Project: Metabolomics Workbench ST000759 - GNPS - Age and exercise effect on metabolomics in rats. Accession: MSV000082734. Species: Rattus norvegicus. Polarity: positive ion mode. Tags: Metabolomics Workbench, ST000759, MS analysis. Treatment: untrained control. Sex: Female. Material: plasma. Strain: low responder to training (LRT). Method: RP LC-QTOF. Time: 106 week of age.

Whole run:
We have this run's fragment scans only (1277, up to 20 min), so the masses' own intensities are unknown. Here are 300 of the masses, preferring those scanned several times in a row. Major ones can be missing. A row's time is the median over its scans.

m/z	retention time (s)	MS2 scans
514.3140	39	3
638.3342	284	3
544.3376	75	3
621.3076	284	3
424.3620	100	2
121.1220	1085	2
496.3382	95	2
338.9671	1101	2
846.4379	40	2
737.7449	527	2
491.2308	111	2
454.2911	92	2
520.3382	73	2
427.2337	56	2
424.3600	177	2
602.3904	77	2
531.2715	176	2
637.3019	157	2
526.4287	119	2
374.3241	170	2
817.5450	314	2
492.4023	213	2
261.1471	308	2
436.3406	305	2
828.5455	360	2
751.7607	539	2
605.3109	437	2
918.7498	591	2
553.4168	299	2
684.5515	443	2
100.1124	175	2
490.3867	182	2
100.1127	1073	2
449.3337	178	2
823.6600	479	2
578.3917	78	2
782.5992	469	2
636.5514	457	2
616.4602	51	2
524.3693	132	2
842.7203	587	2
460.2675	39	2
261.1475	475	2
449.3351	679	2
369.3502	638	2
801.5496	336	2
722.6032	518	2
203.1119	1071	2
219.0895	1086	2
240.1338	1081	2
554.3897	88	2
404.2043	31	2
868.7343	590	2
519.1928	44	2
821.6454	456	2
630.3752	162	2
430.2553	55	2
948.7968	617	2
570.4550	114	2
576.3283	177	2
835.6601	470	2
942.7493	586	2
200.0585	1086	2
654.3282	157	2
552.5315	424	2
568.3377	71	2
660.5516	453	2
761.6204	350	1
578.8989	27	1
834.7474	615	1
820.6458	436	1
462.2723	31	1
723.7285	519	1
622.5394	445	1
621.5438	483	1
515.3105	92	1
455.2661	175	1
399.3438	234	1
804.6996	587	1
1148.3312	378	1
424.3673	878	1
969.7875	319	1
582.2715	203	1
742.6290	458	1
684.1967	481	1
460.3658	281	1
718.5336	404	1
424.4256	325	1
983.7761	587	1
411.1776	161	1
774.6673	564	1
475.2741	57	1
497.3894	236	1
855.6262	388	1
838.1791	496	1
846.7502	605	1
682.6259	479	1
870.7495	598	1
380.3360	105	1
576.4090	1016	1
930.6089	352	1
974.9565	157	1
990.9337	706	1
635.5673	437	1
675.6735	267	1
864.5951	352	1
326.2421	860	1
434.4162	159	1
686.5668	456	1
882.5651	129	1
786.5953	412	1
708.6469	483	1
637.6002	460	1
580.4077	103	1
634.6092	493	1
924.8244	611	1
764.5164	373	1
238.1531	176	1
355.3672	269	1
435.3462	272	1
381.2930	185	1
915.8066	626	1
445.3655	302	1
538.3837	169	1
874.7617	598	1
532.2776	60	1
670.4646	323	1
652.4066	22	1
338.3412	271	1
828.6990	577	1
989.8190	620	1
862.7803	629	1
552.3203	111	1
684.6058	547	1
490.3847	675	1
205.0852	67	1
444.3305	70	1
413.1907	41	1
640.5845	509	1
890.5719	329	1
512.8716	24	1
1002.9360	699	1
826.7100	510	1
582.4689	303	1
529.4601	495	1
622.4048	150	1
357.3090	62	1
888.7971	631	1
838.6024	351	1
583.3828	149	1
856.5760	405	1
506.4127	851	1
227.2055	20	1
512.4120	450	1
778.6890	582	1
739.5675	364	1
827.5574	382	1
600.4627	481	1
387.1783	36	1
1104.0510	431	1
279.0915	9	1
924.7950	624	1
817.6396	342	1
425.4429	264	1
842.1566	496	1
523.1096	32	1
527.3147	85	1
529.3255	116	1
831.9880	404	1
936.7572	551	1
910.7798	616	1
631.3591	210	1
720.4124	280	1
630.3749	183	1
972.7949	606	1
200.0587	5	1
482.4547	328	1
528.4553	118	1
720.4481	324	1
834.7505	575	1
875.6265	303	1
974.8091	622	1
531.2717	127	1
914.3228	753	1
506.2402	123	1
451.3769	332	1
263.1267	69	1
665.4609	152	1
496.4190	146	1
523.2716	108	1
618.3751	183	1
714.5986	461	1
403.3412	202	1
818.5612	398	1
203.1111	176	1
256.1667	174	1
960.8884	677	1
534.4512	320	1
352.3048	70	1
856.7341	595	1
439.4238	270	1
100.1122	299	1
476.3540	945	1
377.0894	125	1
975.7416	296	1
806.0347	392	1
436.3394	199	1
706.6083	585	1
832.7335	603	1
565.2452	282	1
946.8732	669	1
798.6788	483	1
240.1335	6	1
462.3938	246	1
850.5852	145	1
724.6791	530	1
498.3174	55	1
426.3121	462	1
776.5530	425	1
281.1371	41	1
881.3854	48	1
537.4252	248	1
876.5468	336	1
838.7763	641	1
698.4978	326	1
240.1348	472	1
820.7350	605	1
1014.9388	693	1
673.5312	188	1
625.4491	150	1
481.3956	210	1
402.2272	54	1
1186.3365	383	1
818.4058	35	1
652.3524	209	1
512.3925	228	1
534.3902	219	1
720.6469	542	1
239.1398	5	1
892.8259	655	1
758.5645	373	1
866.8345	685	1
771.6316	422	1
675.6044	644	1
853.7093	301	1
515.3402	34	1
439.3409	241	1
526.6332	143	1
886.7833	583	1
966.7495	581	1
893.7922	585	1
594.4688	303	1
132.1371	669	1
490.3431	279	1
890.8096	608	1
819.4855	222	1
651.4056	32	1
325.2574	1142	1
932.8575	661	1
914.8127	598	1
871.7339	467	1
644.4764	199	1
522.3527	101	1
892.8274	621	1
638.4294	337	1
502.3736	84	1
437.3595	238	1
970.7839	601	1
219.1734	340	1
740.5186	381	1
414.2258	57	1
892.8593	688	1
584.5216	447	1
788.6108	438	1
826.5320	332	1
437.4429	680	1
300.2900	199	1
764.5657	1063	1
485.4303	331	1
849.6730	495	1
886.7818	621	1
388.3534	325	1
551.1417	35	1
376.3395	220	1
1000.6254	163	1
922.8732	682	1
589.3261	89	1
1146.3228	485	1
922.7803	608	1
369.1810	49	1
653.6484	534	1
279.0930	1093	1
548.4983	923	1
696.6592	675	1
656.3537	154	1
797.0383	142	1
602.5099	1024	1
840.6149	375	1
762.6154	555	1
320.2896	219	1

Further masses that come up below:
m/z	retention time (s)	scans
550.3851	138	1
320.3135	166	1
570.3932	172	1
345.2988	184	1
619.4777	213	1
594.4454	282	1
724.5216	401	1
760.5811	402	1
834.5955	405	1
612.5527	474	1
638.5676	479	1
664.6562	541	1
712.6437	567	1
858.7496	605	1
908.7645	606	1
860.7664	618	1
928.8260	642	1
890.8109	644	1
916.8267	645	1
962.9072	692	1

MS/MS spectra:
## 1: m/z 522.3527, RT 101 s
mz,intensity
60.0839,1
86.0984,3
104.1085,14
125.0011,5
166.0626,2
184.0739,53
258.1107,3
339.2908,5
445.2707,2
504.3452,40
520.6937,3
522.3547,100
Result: lysophosphatidylcholine; LPC 18:1; C26H52NO7P; [M+H]+.
Peaks: 522.3547 = C26H53NO7P+ (precursor); 504.3452 = C26H51NO6P+ (H2O lost); 445.2707 = C23H42O6P+; 339.2908 = C21H39O3+; 258.1107 = C8H21NO6P+; 184.0739 = C5H15NO4P+; 125.0011 = C2H6O4P+

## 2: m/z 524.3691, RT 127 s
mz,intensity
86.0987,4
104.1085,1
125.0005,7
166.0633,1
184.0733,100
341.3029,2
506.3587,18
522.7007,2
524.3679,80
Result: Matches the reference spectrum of LPC 18:0: C26H54NO7P, ion [M+H]+. Class: lysophosphatidylcholine.
Peaks: 524.3679 = C26H55NO7P+ (precursor); 506.3587 = C26H53NO6P+ (H2O lost); 184.0733 = C5H15NO4P+

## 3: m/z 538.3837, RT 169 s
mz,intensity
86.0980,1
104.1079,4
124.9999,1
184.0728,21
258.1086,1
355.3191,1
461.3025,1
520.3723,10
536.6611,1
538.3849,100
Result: lysophosphatidylcholine; LPC 19:0; C27H56NO7P; [M+H]+.
Peaks: 538.3849 = C27H57NO7P+ (precursor); 355.3191 = C22H43O3+; 184.0728 = C5H15NO4P+; 124.9999 = C2H6O4P+; 104.1079 = C5H14NO+

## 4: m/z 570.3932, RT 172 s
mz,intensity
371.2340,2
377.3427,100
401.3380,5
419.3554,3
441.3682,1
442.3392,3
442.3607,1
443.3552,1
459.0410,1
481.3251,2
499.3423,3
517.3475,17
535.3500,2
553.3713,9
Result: [M+NH4]+ of C31H52O8; a weak lead is CCCCCCCCCCCCCCCCCCCc1cc(O)cc(OC2OC(C(=O)O)C(O)C(O)C2O)c1 or something close to it.
Peaks: 553.3713 = C31H53O8+ (NH3 lost); 377.3427 = C25H45O2+

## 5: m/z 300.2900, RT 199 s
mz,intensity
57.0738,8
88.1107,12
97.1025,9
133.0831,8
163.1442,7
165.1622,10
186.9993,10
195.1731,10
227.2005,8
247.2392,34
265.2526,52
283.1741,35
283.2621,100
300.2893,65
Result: Tentatively the lipid FA 18:1 (C18H34O2, [M+NH4]+). This scan alone may not settle the call.
Peaks: 300.2893 = C18H38NO2+ (precursor); 283.2621 = C18H35O2+ (NH3 lost); 265.2526 = C18H33O+ (H2O + NH3 lost); 227.2005 = C14H27O2+ (C4H11N lost)

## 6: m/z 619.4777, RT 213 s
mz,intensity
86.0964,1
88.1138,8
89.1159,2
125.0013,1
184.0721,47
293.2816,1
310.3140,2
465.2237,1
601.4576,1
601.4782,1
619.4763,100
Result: [M+H]+ of SM 28:1;O2, C33H67N2O6P (rule-based lipid annotation).

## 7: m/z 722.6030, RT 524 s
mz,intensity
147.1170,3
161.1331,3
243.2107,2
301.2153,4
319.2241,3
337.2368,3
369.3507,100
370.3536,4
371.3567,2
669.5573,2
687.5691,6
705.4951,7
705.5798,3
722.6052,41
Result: Probably CE 20:4;O2, C47H76O4, as [M+NH4]+.
Peaks: 722.6052 = C47H80NO4+ (precursor); 687.5691 = C47H75O3+ (H2O + NH3 lost); 369.3507 = C27H45+

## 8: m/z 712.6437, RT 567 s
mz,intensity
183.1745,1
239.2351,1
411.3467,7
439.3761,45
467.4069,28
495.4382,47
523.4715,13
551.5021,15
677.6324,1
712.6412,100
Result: Lipid: TG 40:0 (C43H82O6, [M+NH4]+). Sum composition; the individual chains are not resolved.
Peaks: 712.6412 = C43H86NO6+ (precursor); 551.5021 = C35H67O4+; 523.4715 = C33H63O4+; 439.3761 = C27H51O4+; 411.3467 = C25H47O4+

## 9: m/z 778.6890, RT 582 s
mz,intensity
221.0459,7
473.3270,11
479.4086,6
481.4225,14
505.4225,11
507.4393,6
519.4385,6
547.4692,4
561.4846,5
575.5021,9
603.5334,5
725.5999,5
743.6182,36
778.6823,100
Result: Lipid: TG 45:2 (C48H88O6, [M+NH4]+).
Peaks: 603.5334 = C39H71O4+; 575.5021 = C37H67O4+; 519.4385 = C33H59O4+; 507.4393 = C32H59O4+; 479.4086 = C30H55O4+

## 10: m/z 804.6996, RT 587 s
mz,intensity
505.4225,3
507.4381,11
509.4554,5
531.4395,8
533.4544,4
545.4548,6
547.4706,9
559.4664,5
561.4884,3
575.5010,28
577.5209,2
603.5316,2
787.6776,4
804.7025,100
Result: triacylglycerol; TG 47:3; C50H90O6; [M+NH4]+. Sum composition; the individual chains are not resolved.
Peaks: 804.7025 = C50H94NO6+ (precursor); 787.6776 = C50H91O6+ (NH3 lost); 577.5209 = C37H69O4+; 575.5010 = C37H67O4+; 561.4884 = C36H65O4+; 547.4706 = C35H63O4+; 545.4548 = C35H61O4+; 533.4544 = C34H61O4+; 531.4395 = C34H59O4+; 509.4554 = C32H61O4+

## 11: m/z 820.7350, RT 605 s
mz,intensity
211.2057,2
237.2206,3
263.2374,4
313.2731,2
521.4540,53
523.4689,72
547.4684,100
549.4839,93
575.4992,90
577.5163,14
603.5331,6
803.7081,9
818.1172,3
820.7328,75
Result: Lipid: TG 48:2 (C51H94O6, [M+NH4]+).
Peaks: 820.7328 = C51H98NO6+ (precursor); 603.5331 = C39H71O4+; 577.5163 = C37H69O4+; 521.4540 = C33H61O4+; 263.2374 = C18H31O+

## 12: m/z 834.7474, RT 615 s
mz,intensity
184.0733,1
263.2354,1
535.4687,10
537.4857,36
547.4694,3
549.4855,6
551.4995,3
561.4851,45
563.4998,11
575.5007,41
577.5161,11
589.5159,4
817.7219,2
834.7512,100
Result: [M+NH4]+ of TG 49:2, C52H96O6 (rule-based lipid annotation).
Peaks: 834.7512 = C52H100NO6+ (precursor); 575.5007 = C37H67O4+; 561.4851 = C36H65O4+; 549.4855 = C35H65O4+; 547.4694 = C35H63O4+; 537.4857 = C34H65O4+

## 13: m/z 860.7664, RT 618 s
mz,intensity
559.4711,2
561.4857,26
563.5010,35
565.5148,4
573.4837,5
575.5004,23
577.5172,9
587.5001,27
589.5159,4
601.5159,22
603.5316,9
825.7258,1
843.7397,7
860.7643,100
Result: [M+NH4]+ of TG 51:3, C54H98O6 (rule-based lipid annotation). Only the total of carbons and double bonds is known.
Peaks: 860.7643 = C54H102NO6+ (precursor); 843.7397 = C54H99O6+ (NH3 lost); 577.5172 = C37H69O4+; 563.5010 = C36H67O4+; 561.4857 = C36H65O4+; 559.4711 = C36H63O4+

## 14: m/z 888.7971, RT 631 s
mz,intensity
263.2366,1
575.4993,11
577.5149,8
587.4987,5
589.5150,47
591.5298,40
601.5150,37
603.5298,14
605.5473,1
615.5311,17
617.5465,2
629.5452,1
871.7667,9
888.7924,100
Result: Level 3: TG 53:3 | C56H102O6 | [M+NH4]+. Only the total of carbons and double bonds is known.

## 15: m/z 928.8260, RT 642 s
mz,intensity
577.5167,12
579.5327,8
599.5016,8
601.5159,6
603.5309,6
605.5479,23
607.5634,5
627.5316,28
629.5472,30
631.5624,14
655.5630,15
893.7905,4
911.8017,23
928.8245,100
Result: Level 3: TG 56:4 | C59H106O6 | [M+NH4]+. Only the total of carbons and double bonds is known.
Peaks: 928.8245 = C59H110NO6+ (precursor); 911.8017 = C59H107O6+ (NH3 lost); 655.5630 = C43H75O4+; 629.5472 = C41H73O4+; 627.5316 = C41H71O4+; 607.5634 = C39H75O4+; 605.5479 = C39H73O4+; 599.5016 = C39H67O4+; 579.5327 = C37H71O4+; 577.5167 = C37H69O4+

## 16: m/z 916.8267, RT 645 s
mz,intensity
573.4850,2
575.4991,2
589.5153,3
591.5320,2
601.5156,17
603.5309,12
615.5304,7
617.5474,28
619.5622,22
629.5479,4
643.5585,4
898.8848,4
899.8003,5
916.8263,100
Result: [M+NH4]+ of TG 55:3, C58H106O6 (rule-based lipid annotation).
Peaks: 916.8263 = C58H110NO6+ (precursor); 643.5585 = C41H73NO4+•; 629.5479 = C41H73O4+; 617.5474 = C40H73O4+; 591.5320 = C38H71O4+; 573.4850 = C37H65O4+

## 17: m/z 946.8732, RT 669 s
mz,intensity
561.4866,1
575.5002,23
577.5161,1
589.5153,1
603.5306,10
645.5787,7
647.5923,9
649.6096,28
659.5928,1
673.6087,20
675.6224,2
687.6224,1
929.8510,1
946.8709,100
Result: triacylglycerol; TG 57:2; C60H112O6; [M+NH4]+.
Peaks: 946.8709 = C60H116NO6+ (precursor); 929.8510 = C60H113O6+ (NH3 lost); 645.5787 = C42H77O4+; 561.4866 = C36H65O4+

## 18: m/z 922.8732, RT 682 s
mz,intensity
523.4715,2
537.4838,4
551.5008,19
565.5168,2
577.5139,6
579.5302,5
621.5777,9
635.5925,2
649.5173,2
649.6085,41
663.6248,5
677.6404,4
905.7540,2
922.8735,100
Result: triacylglycerol; TG 55:0; C58H112O6; [M+NH4]+. Only the total of carbons and double bonds is known.
Peaks: 922.8735 = C58H116NO6+ (precursor); 565.5168 = C36H69O4+; 551.5008 = C35H67O4+; 523.4715 = C33H63O4+

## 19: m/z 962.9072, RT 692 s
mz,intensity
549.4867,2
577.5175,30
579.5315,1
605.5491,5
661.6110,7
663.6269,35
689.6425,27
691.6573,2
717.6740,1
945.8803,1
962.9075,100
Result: Lipid: TG 58:1 (C61H116O6, [M+NH4]+).
Peaks: 962.9075 = C61H120NO6+ (precursor); 691.6573 = C45H87O4+; 689.6425 = C45H85O4+; 663.6269 = C43H83O4+; 661.6110 = C43H81O4+; 605.5491 = C39H73O4+; 577.5175 = C37H69O4+; 549.4867 = C35H65O4+

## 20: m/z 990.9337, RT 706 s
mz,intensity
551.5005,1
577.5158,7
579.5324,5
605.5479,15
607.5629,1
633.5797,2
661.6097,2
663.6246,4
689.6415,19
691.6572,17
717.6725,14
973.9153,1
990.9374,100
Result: Lipid: TG 60:1 (C63H120O6, [M+NH4]+).
Peaks: 990.9374 = C63H124NO6+ (precursor); 973.9153 = C63H121O6+ (NH3 lost); 717.6725 = C47H89O4+; 691.6572 = C45H87O4+; 689.6415 = C45H85O4+; 661.6097 = C43H81O4+; 633.5797 = C41H77O4+; 607.5629 = C39H75O4+; 605.5479 = C39H73O4+; 579.5324 = C37H71O4+

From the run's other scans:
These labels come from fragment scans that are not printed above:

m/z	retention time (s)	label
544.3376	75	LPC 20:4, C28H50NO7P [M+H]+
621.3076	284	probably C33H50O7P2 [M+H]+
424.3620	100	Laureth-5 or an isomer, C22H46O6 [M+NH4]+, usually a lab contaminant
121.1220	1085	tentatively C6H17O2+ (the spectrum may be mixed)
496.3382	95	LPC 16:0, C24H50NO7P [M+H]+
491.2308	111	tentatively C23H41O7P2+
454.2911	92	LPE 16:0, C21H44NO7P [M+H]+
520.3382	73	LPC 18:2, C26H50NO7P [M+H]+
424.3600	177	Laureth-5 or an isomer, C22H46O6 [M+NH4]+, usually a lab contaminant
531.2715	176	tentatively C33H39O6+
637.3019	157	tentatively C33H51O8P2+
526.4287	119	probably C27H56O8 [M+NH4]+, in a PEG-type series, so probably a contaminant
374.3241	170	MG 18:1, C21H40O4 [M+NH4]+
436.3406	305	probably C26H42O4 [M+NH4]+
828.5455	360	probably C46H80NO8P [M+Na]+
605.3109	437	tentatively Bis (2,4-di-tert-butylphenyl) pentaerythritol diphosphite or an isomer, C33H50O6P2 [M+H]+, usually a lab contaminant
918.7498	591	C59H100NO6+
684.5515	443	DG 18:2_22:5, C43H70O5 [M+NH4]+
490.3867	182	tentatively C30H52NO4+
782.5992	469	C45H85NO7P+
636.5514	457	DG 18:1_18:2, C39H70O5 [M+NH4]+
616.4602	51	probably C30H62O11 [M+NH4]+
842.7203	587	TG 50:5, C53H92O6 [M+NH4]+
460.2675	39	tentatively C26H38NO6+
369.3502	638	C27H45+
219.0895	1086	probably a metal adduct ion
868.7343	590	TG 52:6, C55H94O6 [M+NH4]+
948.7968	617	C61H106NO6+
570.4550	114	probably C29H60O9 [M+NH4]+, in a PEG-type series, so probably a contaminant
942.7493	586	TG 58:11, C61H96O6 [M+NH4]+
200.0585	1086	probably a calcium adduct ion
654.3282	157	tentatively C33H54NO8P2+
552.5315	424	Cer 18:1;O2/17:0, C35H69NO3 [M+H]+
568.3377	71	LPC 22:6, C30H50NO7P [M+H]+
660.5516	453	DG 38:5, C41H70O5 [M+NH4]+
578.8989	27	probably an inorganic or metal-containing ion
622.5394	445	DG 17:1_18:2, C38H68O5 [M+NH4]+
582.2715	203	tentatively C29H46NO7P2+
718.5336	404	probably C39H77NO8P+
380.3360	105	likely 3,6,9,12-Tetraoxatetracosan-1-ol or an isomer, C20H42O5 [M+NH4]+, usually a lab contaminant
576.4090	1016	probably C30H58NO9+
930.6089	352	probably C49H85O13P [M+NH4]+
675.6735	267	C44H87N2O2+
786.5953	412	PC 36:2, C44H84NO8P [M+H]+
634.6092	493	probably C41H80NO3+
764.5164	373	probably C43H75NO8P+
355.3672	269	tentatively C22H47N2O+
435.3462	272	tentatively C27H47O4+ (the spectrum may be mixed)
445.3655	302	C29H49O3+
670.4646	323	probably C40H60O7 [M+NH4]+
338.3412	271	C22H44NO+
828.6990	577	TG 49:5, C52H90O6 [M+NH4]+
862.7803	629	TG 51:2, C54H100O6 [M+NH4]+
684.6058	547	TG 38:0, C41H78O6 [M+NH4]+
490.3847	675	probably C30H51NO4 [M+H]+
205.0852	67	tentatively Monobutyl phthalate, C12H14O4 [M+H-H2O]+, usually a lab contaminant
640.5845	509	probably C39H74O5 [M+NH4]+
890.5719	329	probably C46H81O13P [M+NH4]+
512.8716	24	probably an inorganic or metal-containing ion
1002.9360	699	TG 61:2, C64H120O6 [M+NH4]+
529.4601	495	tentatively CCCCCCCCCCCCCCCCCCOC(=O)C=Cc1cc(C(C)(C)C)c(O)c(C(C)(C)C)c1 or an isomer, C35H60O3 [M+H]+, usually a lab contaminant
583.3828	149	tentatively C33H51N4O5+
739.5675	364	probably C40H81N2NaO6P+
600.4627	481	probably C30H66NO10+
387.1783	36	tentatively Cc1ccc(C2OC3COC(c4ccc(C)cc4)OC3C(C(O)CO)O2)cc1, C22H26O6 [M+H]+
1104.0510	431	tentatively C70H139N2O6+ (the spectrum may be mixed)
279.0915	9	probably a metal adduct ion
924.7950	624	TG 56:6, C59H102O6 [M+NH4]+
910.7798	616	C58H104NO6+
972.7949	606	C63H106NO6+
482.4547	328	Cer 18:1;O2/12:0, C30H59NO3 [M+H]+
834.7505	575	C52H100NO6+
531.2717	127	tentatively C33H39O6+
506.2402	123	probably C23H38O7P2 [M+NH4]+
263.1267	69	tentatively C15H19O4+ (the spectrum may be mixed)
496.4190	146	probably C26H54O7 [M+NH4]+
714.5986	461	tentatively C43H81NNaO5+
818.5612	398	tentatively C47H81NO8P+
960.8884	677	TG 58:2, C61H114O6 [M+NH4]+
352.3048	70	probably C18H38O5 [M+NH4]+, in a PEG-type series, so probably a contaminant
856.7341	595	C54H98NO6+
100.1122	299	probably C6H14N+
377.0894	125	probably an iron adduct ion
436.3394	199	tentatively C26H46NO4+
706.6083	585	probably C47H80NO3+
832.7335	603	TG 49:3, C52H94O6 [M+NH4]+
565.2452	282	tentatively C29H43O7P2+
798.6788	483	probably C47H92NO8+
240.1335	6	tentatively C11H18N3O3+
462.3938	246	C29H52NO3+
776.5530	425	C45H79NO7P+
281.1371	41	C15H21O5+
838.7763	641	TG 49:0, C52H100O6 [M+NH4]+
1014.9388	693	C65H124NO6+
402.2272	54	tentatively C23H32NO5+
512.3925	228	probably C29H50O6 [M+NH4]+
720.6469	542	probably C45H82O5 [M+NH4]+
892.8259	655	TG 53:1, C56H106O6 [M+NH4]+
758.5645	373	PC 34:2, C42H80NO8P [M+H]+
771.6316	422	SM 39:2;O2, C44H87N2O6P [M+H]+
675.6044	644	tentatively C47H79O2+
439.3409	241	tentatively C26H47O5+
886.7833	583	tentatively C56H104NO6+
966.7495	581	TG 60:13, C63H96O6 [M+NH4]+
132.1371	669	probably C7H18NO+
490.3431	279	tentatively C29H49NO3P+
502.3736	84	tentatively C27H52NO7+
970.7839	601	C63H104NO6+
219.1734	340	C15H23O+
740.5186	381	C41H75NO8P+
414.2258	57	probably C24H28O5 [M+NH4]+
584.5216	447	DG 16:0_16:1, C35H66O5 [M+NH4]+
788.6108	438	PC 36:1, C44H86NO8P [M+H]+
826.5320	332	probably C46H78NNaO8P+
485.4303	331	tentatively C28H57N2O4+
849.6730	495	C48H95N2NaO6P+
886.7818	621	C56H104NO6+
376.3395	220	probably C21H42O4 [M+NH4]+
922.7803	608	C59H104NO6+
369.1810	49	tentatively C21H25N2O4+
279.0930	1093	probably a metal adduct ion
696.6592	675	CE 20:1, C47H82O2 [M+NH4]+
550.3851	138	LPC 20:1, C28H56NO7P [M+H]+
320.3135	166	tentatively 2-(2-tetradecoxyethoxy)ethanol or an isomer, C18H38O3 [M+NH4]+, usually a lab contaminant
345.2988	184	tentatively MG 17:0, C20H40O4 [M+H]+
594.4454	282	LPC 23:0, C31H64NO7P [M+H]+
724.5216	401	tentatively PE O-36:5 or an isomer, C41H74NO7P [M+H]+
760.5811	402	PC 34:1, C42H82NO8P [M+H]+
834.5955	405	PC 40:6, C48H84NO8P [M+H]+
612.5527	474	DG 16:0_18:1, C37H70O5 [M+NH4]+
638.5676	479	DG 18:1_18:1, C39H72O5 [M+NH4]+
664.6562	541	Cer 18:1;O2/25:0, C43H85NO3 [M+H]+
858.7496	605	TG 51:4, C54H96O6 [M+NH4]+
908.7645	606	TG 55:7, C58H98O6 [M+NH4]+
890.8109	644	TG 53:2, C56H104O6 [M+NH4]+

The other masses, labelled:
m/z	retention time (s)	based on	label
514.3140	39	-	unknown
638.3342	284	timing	probably [M+NH4]+ of the molecule that gives 621.3076 (C33H50O7P2)
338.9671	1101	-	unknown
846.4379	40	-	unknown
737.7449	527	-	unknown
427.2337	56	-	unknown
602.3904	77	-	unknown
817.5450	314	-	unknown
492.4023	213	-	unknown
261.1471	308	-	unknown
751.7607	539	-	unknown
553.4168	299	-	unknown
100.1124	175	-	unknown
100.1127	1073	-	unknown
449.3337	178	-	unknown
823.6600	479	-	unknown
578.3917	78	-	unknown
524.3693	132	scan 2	putatively LPC 18:0, C26H54NO7P [M+H]+
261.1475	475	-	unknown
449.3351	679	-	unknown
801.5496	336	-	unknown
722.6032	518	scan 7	likely CE 20:4;O2, C47H76O4 [M+NH4]+
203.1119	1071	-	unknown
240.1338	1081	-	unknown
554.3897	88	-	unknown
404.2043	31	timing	probably [M+NH4]+ of the molecule that gives 387.1783 (C22H26O6)
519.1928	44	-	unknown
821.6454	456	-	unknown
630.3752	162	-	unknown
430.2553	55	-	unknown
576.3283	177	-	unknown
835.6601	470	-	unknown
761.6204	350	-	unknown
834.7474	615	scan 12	TG 49:2, C52H96O6 [M+NH4]+
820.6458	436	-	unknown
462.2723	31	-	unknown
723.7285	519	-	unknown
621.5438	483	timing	probably [M+H]+ of the molecule that gives 638.5676 (DG 18:1_18:1)
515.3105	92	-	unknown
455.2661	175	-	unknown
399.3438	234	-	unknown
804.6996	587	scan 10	TG 47:3, C50H90O6 [M+NH4]+
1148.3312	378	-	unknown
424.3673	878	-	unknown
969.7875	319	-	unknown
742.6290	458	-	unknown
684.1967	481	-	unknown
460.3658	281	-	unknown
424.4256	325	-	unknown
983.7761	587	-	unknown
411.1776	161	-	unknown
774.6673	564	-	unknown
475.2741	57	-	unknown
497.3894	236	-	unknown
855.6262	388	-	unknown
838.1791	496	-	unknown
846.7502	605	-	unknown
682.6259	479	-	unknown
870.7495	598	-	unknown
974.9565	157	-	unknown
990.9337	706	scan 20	TG 60:1, C63H120O6 [M+NH4]+
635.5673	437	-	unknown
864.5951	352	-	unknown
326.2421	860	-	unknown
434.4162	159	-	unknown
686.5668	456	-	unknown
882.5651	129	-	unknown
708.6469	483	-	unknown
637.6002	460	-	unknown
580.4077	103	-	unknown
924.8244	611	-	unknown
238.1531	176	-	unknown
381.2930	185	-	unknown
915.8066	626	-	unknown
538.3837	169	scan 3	LPC 19:0, C27H56NO7P [M+H]+
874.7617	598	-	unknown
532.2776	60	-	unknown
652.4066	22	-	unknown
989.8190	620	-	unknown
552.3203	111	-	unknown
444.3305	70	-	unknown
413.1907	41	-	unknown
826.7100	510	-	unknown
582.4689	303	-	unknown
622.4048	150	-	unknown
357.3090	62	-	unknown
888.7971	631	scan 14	TG 53:3, C56H102O6 [M+NH4]+
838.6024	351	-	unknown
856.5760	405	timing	probably [M+Na]+ of the molecule that gives 834.5955 (PC 40:6)
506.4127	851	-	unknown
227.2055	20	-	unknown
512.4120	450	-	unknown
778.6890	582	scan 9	TG 45:2, C48H88O6 [M+NH4]+
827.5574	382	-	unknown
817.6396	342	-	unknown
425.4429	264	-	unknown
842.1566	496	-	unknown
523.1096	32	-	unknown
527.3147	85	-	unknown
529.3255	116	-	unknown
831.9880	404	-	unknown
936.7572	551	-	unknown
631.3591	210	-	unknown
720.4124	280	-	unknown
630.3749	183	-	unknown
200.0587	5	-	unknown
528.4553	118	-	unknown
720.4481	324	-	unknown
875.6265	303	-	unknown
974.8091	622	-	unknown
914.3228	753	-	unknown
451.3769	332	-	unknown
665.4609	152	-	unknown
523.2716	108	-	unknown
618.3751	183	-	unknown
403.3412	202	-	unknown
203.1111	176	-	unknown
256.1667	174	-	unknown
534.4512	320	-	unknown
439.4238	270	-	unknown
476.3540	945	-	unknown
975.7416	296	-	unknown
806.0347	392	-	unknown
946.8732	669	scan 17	TG 57:2, C60H112O6 [M+NH4]+
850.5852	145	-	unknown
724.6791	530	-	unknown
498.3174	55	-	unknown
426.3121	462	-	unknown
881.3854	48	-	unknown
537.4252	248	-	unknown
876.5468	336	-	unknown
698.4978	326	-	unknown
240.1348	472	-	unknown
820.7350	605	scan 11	TG 48:2, C51H94O6 [M+NH4]+
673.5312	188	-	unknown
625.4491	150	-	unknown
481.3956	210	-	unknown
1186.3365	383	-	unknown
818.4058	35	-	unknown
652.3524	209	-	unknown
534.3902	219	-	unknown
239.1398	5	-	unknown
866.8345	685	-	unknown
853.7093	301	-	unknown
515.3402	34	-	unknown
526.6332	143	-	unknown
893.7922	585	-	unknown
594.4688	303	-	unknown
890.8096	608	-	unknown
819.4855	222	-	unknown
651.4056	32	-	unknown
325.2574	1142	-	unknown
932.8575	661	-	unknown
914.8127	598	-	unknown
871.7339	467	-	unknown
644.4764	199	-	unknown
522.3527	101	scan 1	LPC 18:1, C26H52NO7P [M+H]+
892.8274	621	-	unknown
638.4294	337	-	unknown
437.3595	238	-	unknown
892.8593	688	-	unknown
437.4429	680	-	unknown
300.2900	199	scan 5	tentatively FA 18:1, C18H34O2 [M+NH4]+
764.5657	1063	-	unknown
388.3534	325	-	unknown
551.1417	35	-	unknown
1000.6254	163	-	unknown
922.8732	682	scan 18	TG 55:0, C58H112O6 [M+NH4]+
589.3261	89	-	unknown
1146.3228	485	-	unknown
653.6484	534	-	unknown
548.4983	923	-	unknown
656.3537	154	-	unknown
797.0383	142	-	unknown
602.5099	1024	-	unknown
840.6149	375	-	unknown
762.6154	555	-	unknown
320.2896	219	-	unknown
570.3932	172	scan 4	tentatively CCCCCCCCCCCCCCCCCCCc1cc(O)cc(OC2OC(C(=O)O)C(O)C(O)C2O)c1 or an isomer, C31H52O8 [M+NH4]+
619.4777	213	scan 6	SM 28:1;O2, C33H67N2O6P [M+H]+
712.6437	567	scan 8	TG 40:0, C43H82O6 [M+NH4]+
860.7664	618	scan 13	TG 51:3, C54H98O6 [M+NH4]+
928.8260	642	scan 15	TG 56:4, C59H106O6 [M+NH4]+
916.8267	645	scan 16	TG 55:3, C58H106O6 [M+NH4]+
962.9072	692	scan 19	TG 58:1, C61H116O6 [M+NH4]+

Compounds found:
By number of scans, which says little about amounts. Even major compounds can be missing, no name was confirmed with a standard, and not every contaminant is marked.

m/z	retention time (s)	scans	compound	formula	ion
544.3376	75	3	LPC 20:4	C28H50NO7P	[M+H]+
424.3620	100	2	Laureth-5 or an isomer, usually a lab contaminant	C22H46O6	[M+NH4]+
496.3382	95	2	LPC 16:0	C24H50NO7P	[M+H]+
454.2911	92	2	LPE 16:0	C21H44NO7P	[M+H]+
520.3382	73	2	LPC 18:2	C26H50NO7P	[M+H]+
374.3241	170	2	MG 18:1	C21H40O4	[M+NH4]+
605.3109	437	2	tentatively Bis (2,4-di-tert-butylphenyl) pentaerythritol diphosphite or an isomer, usually a lab contaminant	C33H50O6P2	[M+H]+
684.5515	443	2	DG 18:2_22:5	C43H70O5	[M+NH4]+
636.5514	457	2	DG 18:1_18:2	C39H70O5	[M+NH4]+
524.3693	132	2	putatively LPC 18:0	C26H54NO7P	[M+H]+
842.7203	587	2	TG 50:5	C53H92O6	[M+NH4]+
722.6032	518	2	likely CE 20:4;O2	C47H76O4	[M+NH4]+
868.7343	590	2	TG 52:6	C55H94O6	[M+NH4]+
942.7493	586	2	TG 58:11	C61H96O6	[M+NH4]+
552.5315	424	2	Cer 18:1;O2/17:0	C35H69NO3	[M+H]+
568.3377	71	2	LPC 22:6	C30H50NO7P	[M+H]+
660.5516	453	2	DG 38:5	C41H70O5	[M+NH4]+
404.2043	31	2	tentatively Cc1ccc(C2OC3COC(c4ccc(C)cc4)OC3C(C(O)CO)O2)cc1	C22H26O6	probably [M+NH4]+
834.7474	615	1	TG 49:2	C52H96O6	[M+NH4]+
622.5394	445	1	DG 17:1_18:2	C38H68O5	[M+NH4]+
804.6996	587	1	TG 47:3	C50H90O6	[M+NH4]+
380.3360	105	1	likely 3,6,9,12-Tetraoxatetracosan-1-ol or an isomer, usually a lab contaminant	C20H42O5	[M+NH4]+
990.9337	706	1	TG 60:1	C63H120O6	[M+NH4]+
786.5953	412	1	PC 36:2	C44H84NO8P	[M+H]+
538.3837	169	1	LPC 19:0	C27H56NO7P	[M+H]+
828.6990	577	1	TG 49:5	C52H90O6	[M+NH4]+
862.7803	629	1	TG 51:2	C54H100O6	[M+NH4]+
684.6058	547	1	TG 38:0	C41H78O6	[M+NH4]+
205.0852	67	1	tentatively Monobutyl phthalate, usually a lab contaminant	C12H14O4	[M+H-H2O]+
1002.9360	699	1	TG 61:2	C64H120O6	[M+NH4]+
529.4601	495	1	tentatively CCCCCCCCCCCCCCCCCCOC(=O)C=Cc1cc(C(C)(C)C)c(O)c(C(C)(C)C)c1 or an isomer, usually a lab contaminant	C35H60O3	[M+H]+
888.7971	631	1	TG 53:3	C56H102O6	[M+NH4]+
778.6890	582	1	TG 45:2	C48H88O6	[M+NH4]+
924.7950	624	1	TG 56:6	C59H102O6	[M+NH4]+
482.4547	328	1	Cer 18:1;O2/12:0	C30H59NO3	[M+H]+
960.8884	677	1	TG 58:2	C61H114O6	[M+NH4]+
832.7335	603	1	TG 49:3	C52H94O6	[M+NH4]+
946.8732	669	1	TG 57:2	C60H112O6	[M+NH4]+
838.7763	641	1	TG 49:0	C52H100O6	[M+NH4]+
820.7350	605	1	TG 48:2	C51H94O6	[M+NH4]+
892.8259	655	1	TG 53:1	C56H106O6	[M+NH4]+
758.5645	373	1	PC 34:2	C42H80NO8P	[M+H]+
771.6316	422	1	SM 39:2;O2	C44H87N2O6P	[M+H]+
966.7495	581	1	TG 60:13	C63H96O6	[M+NH4]+
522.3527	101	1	LPC 18:1	C26H52NO7P	[M+H]+
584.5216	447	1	DG 16:0_16:1	C35H66O5	[M+NH4]+
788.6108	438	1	PC 36:1	C44H86NO8P	[M+H]+
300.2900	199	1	tentatively FA 18:1	C18H34O2	[M+NH4]+
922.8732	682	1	TG 55:0	C58H112O6	[M+NH4]+
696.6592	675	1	CE 20:1	C47H82O2	[M+NH4]+
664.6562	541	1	Cer 18:1;O2/25:0	C43H85NO3	[M+H]+
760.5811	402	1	PC 34:1	C42H82NO8P	[M+H]+
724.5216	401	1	tentatively PE O-36:5 or an isomer	C41H74NO7P	[M+H]+
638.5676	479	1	DG 18:1_18:1	C39H72O5	[M+NH4]+
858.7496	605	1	TG 51:4	C54H96O6	[M+NH4]+
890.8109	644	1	TG 53:2	C56H104O6	[M+NH4]+
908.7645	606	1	TG 55:7	C58H98O6	[M+NH4]+
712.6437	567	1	TG 40:0	C43H82O6	[M+NH4]+
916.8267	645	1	TG 55:3	C58H106O6	[M+NH4]+
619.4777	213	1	SM 28:1;O2	C33H67N2O6P	[M+H]+
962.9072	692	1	TG 58:1	C61H116O6	[M+NH4]+
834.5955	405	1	PC 40:6	C48H84NO8P	[M+H]+
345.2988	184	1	tentatively MG 17:0	C20H40O4	[M+H]+
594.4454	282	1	LPC 23:0	C31H64NO7P	[M+H]+
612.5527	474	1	DG 16:0_18:1	C37H70O5	[M+NH4]+
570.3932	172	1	tentatively CCCCCCCCCCCCCCCCCCCc1cc(O)cc(OC2OC(C(=O)O)C(O)C(O)C2O)c1 or an isomer	C31H52O8	[M+NH4]+
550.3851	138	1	LPC 20:1	C28H56NO7P	[M+H]+
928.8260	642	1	TG 56:4	C59H106O6	[M+NH4]+
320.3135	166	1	tentatively 2-(2-tetradecoxyethoxy)ethanol or an isomer, usually a lab contaminant	C18H38O3	[M+NH4]+
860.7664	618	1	TG 51:3	C54H98O6	[M+NH4]+